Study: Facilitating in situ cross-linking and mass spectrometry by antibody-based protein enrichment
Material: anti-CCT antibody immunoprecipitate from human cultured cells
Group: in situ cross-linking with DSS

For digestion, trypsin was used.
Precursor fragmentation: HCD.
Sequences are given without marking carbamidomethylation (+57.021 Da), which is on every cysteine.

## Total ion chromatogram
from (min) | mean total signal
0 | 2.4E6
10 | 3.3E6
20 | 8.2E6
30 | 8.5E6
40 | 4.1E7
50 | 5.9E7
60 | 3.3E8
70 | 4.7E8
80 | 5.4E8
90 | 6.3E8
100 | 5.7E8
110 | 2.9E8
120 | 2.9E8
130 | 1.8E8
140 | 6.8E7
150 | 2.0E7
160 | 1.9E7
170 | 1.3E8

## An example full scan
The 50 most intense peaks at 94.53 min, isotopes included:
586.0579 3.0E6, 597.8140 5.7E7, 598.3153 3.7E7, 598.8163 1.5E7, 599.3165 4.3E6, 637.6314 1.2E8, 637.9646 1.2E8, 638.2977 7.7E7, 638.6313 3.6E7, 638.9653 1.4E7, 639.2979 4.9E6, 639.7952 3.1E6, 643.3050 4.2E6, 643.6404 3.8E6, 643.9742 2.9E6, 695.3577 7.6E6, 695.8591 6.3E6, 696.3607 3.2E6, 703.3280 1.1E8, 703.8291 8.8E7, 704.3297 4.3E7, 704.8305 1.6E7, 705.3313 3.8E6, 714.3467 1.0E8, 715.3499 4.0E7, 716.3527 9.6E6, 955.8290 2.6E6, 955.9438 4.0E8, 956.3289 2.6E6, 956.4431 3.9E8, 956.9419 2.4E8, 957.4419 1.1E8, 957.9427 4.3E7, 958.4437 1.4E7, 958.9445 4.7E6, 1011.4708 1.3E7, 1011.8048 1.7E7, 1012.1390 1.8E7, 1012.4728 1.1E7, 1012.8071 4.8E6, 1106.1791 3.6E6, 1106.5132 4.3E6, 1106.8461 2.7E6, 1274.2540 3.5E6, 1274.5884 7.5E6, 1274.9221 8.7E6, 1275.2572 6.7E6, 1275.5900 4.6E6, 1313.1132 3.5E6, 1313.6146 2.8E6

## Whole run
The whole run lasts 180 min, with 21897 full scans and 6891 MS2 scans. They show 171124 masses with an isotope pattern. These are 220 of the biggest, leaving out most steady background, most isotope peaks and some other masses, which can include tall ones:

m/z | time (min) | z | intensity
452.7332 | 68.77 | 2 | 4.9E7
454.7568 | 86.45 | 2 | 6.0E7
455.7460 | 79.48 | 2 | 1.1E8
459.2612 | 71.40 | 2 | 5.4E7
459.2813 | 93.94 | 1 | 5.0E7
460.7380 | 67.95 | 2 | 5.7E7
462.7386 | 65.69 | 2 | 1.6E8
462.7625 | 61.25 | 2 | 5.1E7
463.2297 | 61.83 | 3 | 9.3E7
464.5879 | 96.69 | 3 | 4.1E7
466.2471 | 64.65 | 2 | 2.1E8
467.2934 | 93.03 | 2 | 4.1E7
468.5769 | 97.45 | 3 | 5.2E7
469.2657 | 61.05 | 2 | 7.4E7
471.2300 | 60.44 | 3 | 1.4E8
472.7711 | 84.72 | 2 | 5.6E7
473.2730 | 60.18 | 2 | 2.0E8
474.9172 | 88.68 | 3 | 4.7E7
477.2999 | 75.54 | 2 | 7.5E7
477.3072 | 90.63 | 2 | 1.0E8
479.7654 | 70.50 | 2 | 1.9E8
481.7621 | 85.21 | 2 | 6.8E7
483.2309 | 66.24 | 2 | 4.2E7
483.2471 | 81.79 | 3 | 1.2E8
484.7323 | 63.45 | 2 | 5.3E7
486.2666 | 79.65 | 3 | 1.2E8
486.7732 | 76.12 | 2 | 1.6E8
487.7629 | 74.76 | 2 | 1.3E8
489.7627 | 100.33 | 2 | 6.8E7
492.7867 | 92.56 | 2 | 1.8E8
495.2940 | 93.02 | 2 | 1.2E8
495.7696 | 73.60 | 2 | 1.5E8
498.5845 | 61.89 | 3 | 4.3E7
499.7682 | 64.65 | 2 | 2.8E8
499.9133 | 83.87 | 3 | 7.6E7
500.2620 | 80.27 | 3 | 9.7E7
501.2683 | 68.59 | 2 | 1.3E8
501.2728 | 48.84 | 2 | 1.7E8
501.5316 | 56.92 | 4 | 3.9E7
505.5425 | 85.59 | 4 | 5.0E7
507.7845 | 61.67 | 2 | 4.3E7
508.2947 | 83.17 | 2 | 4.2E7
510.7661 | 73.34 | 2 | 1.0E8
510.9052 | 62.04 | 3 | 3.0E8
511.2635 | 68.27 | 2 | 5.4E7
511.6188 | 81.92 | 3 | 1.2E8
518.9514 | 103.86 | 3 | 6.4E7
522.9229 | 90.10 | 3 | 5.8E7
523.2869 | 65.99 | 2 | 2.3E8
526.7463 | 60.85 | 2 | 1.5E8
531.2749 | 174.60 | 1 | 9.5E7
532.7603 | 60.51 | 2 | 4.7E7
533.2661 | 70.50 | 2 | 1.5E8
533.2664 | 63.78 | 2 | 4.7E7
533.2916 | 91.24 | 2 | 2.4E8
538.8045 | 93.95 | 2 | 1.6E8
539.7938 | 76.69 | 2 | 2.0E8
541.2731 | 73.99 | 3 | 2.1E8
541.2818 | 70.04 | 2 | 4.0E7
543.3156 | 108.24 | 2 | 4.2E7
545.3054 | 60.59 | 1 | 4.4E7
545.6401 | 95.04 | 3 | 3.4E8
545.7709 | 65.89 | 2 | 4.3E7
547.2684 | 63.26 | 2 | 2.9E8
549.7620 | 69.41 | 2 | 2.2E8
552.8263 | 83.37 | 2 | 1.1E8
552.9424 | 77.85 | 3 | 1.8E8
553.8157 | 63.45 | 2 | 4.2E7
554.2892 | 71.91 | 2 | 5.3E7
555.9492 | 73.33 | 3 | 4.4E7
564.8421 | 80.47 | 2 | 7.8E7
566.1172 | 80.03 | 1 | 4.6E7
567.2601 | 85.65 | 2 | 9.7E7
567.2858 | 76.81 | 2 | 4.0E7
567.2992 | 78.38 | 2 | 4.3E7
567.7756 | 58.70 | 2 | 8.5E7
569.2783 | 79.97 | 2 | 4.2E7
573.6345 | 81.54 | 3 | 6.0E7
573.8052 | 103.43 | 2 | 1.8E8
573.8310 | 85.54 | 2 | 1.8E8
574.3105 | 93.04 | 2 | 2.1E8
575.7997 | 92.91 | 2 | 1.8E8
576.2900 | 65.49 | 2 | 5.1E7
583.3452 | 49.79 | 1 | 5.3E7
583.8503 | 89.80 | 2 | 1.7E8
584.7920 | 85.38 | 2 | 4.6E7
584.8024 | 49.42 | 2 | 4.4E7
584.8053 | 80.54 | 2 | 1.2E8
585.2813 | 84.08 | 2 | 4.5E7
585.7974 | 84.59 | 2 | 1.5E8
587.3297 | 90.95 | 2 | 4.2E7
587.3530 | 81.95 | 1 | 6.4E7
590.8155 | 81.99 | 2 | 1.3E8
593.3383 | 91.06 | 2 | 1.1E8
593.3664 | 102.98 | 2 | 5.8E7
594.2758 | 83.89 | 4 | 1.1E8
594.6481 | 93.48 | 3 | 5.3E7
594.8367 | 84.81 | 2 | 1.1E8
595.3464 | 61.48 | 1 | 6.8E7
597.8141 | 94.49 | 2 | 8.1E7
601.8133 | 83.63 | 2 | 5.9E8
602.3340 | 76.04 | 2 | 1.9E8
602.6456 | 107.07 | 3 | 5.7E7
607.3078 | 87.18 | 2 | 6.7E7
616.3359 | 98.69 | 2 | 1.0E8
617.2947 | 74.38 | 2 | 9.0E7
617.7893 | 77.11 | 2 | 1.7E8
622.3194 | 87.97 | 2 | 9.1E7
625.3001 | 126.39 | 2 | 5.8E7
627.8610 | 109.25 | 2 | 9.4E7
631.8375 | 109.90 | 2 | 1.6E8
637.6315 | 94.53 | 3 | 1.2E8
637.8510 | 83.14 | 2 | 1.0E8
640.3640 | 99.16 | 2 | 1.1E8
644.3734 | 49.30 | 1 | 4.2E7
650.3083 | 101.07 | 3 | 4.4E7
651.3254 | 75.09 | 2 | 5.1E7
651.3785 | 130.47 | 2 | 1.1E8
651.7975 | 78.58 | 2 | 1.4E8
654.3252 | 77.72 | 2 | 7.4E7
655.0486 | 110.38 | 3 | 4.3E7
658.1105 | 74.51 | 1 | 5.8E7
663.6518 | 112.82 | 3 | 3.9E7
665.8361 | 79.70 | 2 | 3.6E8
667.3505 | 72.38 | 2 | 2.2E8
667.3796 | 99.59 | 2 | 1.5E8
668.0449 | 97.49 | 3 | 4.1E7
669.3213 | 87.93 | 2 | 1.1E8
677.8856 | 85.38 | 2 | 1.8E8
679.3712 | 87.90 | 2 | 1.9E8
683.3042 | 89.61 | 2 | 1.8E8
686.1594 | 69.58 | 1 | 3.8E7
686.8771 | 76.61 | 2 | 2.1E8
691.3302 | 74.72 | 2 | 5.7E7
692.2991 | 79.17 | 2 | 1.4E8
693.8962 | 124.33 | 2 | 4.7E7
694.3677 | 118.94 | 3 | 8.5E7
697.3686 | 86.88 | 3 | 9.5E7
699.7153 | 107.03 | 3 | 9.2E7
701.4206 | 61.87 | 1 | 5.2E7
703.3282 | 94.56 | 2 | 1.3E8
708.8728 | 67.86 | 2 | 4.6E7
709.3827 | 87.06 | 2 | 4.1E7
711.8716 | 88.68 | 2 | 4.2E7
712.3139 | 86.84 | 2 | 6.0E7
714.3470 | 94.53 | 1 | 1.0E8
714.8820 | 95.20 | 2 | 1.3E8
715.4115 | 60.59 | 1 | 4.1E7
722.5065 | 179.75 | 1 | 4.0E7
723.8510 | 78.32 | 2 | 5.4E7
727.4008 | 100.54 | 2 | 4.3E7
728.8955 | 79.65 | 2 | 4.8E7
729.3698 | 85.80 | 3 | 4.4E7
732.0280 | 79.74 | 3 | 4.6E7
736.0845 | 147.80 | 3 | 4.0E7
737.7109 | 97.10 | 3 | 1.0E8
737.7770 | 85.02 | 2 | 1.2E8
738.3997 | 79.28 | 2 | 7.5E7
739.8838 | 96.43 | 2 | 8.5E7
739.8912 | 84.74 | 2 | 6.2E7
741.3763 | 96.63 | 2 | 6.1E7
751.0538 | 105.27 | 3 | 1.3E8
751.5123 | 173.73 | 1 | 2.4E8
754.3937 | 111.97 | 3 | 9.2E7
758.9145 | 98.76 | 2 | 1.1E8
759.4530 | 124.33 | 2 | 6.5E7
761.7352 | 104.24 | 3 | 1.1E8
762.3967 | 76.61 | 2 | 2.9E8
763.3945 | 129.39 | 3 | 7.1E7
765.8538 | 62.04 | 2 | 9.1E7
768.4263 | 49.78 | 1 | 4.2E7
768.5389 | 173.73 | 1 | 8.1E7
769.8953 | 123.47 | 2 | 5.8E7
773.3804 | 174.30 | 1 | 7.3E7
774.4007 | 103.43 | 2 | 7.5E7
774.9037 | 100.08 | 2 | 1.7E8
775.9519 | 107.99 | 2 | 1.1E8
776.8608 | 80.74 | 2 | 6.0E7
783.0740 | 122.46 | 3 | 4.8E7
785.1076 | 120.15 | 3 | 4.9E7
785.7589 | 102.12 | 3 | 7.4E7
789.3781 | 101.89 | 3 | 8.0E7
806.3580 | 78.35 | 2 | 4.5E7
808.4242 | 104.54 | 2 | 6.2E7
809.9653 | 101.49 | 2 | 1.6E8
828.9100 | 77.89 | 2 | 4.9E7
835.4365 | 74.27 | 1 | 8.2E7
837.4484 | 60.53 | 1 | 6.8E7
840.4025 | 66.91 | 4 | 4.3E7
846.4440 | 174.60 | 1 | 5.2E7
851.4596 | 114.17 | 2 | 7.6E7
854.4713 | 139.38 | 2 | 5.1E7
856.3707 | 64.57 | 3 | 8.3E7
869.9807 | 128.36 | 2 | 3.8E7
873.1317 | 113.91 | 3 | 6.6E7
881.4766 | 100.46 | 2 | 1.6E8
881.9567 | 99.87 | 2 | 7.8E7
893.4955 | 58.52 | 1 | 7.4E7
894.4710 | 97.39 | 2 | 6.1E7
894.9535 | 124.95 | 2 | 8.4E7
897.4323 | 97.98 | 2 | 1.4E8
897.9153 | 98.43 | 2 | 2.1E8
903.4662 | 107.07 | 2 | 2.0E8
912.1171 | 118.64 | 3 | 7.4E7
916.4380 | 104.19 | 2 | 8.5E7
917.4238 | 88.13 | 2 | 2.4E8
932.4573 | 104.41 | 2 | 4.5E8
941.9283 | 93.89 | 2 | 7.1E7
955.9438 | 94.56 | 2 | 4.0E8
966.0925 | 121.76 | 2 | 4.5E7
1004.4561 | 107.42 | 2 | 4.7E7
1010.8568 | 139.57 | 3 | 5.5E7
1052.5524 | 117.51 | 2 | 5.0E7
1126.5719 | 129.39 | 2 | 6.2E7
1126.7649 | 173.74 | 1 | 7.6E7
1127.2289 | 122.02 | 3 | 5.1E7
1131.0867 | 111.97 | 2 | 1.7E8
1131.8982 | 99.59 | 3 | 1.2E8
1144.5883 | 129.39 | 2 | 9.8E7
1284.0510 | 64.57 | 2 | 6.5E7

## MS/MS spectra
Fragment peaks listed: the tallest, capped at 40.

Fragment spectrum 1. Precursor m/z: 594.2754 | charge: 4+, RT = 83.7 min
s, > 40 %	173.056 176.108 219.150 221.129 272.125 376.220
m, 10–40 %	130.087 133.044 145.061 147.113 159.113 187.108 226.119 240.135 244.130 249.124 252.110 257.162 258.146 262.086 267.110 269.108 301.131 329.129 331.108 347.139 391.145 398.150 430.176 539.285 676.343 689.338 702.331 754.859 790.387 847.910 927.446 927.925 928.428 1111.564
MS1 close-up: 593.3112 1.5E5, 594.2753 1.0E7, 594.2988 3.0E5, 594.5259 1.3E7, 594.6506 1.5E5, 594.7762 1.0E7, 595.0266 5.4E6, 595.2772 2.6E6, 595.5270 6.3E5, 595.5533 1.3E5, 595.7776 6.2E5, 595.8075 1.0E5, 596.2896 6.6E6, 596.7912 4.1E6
First choice: GDVFTCSVMHEALHNHYTQK
Reliability: firm, 99%
Alternative assignments: nothing close
Assigned peaks:
* 221.129 = int(FT-CO)
* 272.125 = b3+
* 173.056 = b2+
* 376.220 = y3+
* 928.428 = y15++ iso1
* 258.146 = y2-NH3+
* 269.108 = int(MH)
* 790.387 = y6+
* 187.108 = int(SV)
* 226.119 = y5+++
* 262.086 = int(TC)
* 539.285 = y4+
* 847.910 = y14++
* 676.343 = y5+
* 249.124 = int(FT)
* 133.044 = immonium C(cam)
* 927.925 = y15++
* 329.129 = int(CSV-H2O)
* 927.446 = y7+
* 147.113 = y1+
* 130.087 = y1-NH3+
* 689.338 = y11++
* 252.110 = int(HN)
* 754.859 = y12++
* 267.110 = int(HE)
* 145.061 = a2+
* 347.139 = int(CSV)
* 1111.564 = y9+
* 244.130 = a3+
* 257.162 = y2-H2O+
* 398.150 = int(MHE)
* 301.131 = int(HY)
* 159.113 = int(SV-CO)

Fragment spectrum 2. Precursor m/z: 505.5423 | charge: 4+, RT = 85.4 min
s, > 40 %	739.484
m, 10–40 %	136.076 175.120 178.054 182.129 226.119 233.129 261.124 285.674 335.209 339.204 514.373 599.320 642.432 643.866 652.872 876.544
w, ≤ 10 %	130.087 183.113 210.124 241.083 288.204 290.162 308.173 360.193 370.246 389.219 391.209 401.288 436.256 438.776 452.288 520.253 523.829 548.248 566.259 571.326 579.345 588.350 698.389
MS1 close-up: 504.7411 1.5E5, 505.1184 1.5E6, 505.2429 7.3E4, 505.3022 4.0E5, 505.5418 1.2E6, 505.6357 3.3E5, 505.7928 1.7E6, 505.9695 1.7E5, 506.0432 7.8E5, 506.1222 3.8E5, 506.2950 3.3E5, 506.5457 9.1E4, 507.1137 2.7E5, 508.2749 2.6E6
First choice: QVKPYVEEGLHPQIIIR
Reliability: firm, 99%
Alternative assignments: nothing close
Assigned peaks:
* 739.484 = y6+
* 599.320 = b5-NH3+
* 136.076 = immonium Y
* 175.120 = y1+
* 226.119 = int(PQ)
* 514.373 = y4+
* 339.204 = b3-NH3+
* 876.544 = y7+
* 652.872 = y11++
* 261.124 = int(PY)
* 642.432 = y5+
* 233.129 = int(PY-CO)
* 643.866 = y11-H2O++
* 370.246 = y6++
* 401.288 = y3+
* 438.776 = y7++
* 210.124 = b2-H2O+
* 523.829 = y9++
* 436.256 = b4-NH3+
* 452.288 = int(PQII)
* 288.204 = y2+
* 588.350 = y10++
* 308.173 = int(GLH)
* 698.389 = b6-NH3+
* 360.193 = int(PYV)
* 389.219 = int(KPY)
* 579.345 = y10-H2O++

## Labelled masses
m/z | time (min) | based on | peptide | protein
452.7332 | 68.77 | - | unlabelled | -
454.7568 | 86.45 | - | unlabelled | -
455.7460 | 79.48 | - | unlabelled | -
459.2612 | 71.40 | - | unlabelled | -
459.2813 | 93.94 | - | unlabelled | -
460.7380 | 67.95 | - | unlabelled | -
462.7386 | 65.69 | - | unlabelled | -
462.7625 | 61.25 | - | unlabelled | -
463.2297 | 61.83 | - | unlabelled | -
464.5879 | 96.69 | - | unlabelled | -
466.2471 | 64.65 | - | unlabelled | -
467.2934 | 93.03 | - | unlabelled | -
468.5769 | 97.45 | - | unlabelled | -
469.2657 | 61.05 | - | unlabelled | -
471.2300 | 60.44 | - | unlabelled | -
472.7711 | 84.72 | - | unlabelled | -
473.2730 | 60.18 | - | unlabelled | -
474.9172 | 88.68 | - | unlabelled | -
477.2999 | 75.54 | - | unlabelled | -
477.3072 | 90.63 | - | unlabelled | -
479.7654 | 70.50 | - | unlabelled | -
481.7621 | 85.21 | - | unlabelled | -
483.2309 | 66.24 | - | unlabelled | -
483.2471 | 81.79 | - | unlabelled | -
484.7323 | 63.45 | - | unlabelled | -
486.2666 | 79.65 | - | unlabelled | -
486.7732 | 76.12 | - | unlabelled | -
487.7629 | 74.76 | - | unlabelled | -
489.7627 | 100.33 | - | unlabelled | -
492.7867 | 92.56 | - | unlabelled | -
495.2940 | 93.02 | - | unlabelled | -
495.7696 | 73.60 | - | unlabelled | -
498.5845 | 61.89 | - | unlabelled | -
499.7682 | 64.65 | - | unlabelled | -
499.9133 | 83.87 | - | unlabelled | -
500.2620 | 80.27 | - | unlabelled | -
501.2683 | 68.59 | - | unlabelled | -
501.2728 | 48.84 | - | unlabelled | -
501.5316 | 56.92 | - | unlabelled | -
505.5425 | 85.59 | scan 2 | QVKPYVEEGLHPQIIIR | CCT7
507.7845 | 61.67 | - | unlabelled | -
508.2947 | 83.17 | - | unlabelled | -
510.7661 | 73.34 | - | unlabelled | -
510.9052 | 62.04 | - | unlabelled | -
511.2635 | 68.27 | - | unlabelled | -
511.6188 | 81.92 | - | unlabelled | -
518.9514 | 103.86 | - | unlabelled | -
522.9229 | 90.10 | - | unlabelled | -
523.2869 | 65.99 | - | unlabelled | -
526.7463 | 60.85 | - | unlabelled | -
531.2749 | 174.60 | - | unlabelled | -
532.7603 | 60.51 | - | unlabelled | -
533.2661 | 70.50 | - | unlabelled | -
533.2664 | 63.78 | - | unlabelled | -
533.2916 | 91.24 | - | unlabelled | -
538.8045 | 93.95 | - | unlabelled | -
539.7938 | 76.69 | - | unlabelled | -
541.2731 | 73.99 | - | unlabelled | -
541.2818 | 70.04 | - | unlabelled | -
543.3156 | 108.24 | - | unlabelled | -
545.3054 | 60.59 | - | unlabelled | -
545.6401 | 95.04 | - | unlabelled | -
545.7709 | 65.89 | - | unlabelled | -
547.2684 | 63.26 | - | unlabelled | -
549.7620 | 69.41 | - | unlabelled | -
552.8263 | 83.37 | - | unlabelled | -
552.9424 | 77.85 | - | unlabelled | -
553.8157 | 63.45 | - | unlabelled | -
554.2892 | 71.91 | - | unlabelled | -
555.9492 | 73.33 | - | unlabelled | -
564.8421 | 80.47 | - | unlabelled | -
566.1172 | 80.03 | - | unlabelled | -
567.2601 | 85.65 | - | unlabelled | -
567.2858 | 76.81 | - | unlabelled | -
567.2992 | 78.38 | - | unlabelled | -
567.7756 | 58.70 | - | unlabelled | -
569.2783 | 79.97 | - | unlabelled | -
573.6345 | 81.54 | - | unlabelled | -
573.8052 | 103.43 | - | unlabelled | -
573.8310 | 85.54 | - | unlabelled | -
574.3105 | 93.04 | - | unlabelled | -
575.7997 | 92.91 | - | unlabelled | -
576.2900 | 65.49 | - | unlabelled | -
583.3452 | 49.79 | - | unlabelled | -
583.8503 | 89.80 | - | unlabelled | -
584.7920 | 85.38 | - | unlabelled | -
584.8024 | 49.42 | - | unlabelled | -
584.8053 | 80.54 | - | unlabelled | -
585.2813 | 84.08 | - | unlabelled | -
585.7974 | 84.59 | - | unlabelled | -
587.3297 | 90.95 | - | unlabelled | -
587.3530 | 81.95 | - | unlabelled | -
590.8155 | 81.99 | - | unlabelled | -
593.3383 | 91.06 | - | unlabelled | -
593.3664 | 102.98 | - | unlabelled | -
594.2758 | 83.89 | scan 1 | GDVFTCSVMHEALHNHYTQK | -
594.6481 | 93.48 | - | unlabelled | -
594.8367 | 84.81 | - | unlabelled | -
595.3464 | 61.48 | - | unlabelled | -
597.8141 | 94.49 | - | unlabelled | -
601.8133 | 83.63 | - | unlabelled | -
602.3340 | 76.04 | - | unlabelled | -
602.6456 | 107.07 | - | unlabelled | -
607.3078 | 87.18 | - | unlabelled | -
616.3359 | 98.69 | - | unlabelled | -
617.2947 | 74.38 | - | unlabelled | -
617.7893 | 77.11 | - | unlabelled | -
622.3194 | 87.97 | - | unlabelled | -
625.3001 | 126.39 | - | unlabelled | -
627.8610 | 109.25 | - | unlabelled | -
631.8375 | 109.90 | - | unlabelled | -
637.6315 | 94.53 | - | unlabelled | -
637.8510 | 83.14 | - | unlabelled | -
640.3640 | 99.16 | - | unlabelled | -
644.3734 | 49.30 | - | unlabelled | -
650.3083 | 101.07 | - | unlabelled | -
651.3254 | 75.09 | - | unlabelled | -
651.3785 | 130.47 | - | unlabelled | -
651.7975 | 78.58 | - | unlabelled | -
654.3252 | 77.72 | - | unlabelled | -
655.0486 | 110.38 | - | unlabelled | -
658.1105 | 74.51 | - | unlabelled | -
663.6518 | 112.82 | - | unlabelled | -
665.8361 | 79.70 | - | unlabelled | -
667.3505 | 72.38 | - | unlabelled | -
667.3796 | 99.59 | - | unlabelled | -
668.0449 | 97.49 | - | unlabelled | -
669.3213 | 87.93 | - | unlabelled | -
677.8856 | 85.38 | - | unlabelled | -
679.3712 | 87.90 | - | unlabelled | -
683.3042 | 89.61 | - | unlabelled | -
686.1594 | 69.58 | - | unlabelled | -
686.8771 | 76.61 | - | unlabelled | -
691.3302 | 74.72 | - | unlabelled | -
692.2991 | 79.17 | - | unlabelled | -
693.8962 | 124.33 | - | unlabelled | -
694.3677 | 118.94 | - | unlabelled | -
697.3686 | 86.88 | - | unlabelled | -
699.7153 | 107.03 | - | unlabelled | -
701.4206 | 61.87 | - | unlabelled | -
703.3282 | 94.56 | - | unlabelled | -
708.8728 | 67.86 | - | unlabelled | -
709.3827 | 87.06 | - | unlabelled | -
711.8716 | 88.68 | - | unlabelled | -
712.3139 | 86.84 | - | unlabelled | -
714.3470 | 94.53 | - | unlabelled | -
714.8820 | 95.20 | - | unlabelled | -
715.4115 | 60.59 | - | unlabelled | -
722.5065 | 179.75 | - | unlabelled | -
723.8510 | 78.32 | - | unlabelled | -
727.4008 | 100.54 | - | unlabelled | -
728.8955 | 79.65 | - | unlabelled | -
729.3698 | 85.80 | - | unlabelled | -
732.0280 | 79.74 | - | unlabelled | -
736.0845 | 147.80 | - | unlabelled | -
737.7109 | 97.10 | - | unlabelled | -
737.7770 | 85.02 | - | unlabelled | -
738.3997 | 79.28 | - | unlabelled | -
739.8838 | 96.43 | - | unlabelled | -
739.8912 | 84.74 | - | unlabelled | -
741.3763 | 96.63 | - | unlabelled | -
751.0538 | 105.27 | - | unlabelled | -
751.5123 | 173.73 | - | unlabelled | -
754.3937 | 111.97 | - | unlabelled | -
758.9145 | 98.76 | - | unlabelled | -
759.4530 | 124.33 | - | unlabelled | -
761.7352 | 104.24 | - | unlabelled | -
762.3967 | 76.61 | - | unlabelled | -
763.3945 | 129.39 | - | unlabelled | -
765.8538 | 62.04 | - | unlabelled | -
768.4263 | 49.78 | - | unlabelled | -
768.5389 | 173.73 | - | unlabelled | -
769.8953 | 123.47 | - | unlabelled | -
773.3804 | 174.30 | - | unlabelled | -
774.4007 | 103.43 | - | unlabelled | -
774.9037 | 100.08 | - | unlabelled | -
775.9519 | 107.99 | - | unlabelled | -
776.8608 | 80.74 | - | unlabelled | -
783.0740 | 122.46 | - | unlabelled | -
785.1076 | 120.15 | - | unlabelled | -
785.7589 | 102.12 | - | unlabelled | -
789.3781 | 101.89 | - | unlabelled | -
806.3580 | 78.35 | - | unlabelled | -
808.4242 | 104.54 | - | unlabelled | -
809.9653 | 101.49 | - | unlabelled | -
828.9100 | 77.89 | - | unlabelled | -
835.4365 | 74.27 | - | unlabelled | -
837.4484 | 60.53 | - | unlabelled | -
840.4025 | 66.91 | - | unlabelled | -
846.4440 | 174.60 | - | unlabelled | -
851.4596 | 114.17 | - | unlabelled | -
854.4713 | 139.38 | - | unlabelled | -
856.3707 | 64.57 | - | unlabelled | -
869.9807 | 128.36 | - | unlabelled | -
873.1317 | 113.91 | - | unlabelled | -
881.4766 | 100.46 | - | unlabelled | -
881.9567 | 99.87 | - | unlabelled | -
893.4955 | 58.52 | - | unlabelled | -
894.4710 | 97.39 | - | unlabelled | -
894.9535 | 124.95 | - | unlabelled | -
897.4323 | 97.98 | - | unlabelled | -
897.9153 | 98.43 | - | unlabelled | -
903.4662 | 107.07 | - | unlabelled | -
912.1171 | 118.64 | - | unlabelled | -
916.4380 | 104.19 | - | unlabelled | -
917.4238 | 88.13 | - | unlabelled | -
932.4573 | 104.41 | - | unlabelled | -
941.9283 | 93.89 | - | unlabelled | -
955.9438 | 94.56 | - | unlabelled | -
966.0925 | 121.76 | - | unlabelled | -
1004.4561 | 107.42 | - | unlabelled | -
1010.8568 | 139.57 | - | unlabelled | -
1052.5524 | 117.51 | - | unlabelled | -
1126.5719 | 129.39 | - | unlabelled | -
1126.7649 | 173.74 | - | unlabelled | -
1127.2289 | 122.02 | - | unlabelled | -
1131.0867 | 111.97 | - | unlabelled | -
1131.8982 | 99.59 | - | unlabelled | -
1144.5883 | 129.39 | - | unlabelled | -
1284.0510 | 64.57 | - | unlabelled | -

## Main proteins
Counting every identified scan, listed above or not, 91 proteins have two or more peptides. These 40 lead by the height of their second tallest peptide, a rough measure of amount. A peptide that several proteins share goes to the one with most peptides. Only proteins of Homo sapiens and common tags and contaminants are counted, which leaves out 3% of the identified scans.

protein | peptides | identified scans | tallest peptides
T-complex protein 1 subunit eta (CCT7, Q99832) | 7 | 12 | 5.0E7 1.7E7 3.9E6
T-complex protein 1 subunit epsilon (CCT5, P48643) | 9 | 27 | 2.2E7 1.1E7 9.4E6
T-complex protein 1 subunit theta (CCT8, P50990) | 9 | 14 | 2.0E7 1.1E7 2.6E6
T-complex protein 1 subunit gamma (CCT3, P49368) | 7 | 9 | 1.7E7 1.1E7 2.1E6
T-complex protein 1 subunit zeta (CCT6A, P40227) | 7 | 13 | 1.6E7 6.6E6 4.4E6
T-complex protein 1 subunit alpha (TCP1, P17987) | 5 | 7 | 8.1E6 3.2E6 4.0E5
Heterogeneous nuclear ribonucleoproteins A2/B1 (HNRNPA2B1, P22626) | 4 | 5 | 4.8E6 2.6E6 1.4E6
T-complex protein 1 subunit beta (CCT2, P78371) | 5 | 7 | 1.2E7 2.4E6 4.5E5
Heterogeneous nuclear ribonucleoprotein A3 (HNRNPA3, P51991) | 4 | 4 | 2.1E6 1.8E6 1.6E6
Tubulin beta chain (TUBB, P07437) | 3 | 3 | 8.9E6 1.6E6 1.6E5
Heat shock protein HSP 90-alpha (HSP90AA1, P07900) | 4 | 4 | 1.3E6 1.3E6 4.6E5
Nucleophosmin (NPM1, P06748) | 2 | 2 | 2.1E6 1.3E6
Matrin-3 (MATR3, P43243) | 3 | 3 | 1.5E6 1.2E6 1.2E5
Tubulin alpha-1A chain (TUBA1A, Q71U36) (or a close relative) | 5 | 6 | 1.6E7 1.0E6 9.4E5
Poly [ADP-ribose] polymerase 1 (PARP1, P09874) | 5 | 5 | 1.3E6 1.0E6 9.6E5
Heat shock cognate 71 kDa protein (HSPA8, P11142) | 4 | 4 | 1.4E6 8.5E5 2.7E5
T-complex protein 1 subunit delta (CCT4, P50991) | 3 | 14 | 9.5E5 8.2E5 4.7E5
Alpha-enolase (ENO1, P06733) | 3 | 3 | 1.2E6 7.9E5 2.8E5
Heterogeneous nuclear ribonucleoprotein U (HNRNPU, Q00839) | 4 | 4 | 8.6E5 7.8E5 5.1E5
Histone-binding protein RBBP4 (RBBP4, Q09028) | 4 | 4 | 1.7E6 7.2E5 3.3E5
Histone H2A type 1-B/E (H2AC4, P04908) (or a close relative) | 3 | 3 | 2.4E6 7.1E5 2.5E4
Glyceraldehyde-3-phosphate dehydrogenase (GAPDH, P04406) | 3 | 5 | 1.9E6 6.9E5 3.0E5
Putative RNA-binding protein Luc7-like 2 (LUC7L2, Q9Y383) | 2 | 2 | 1.2E6 6.4E5
Bcl-2-associated transcription factor 1 (BCLAF1, Q9NYF8) | 5 | 5 | 6.3E5 5.9E5 5.1E5
Histone-binding protein RBBP7 (RBBP7, Q16576) | 4 | 4 | 2.3E6 5.7E5 3.7E5
Immunoglobulin G-binding protein A (spa, P38507, Staphylococcus aureus), a common contaminant | 5 | 5 | 8.6E5 5.5E5 3.2E5
14-3-3 protein epsilon (YWHAE, P62258) | 3 | 3 | 9.8E5 5.2E5 3.4E5
Casein kinase II subunit alpha (CSNK2A1, P68400) (or a close relative) | 2 | 2 | 5.0E5 4.7E5
Calnexin (CANX, P27824) | 3 | 4 | 2.0E6 4.6E5 1.6E5
Keratin, type II cytoskeletal 1 (KRT1, P04264), a common contaminant | 4 | 4 | 1.5E6 4.2E5 3.1E5
Small ribosomal subunit protein eS7 (RPS7, P62081) | 2 | 2 | 7.2E5 4.1E5
Peroxiredoxin-1 (PRDX1, Q06830) | 3 | 3 | 5.1E5 4.0E5 3.3E5
Heterogeneous nuclear ribonucleoprotein A1 (HNRNPA1, P09651) (or a close relative) | 2 | 3 | 2.5E6 3.9E5
U2 snRNP-associated SURP motif-containing protein (U2SURP, O15042) | 2 | 2 | 4.2E5 3.8E5
Heterogeneous nuclear ribonucleoprotein L (HNRNPL, P14866) | 2 | 2 | 4.0E5 3.7E5
Sorting nexin-18 (SNX18, Q96RF0) | 3 | 4 | 5.7E5 3.6E5 2.9E5
Keratin, type I cytoskeletal 9 (KRT9, P35527), a common contaminant | 4 | 4 | 1.2E6 3.5E5 2.8E5
Thyroid hormone receptor-associated protein 3 (THRAP3, Q9Y2W1) | 2 | 2 | 4.2E5 3.4E5
Fructose-bisphosphate aldolase A (ALDOA, P04075) | 3 | 3 | 1.3E6 3.3E5 3.1E5
Clathrin heavy chain 1 (CLTC, Q00610) | 3 | 3 | 3.7E5 3.3E5 1.7E5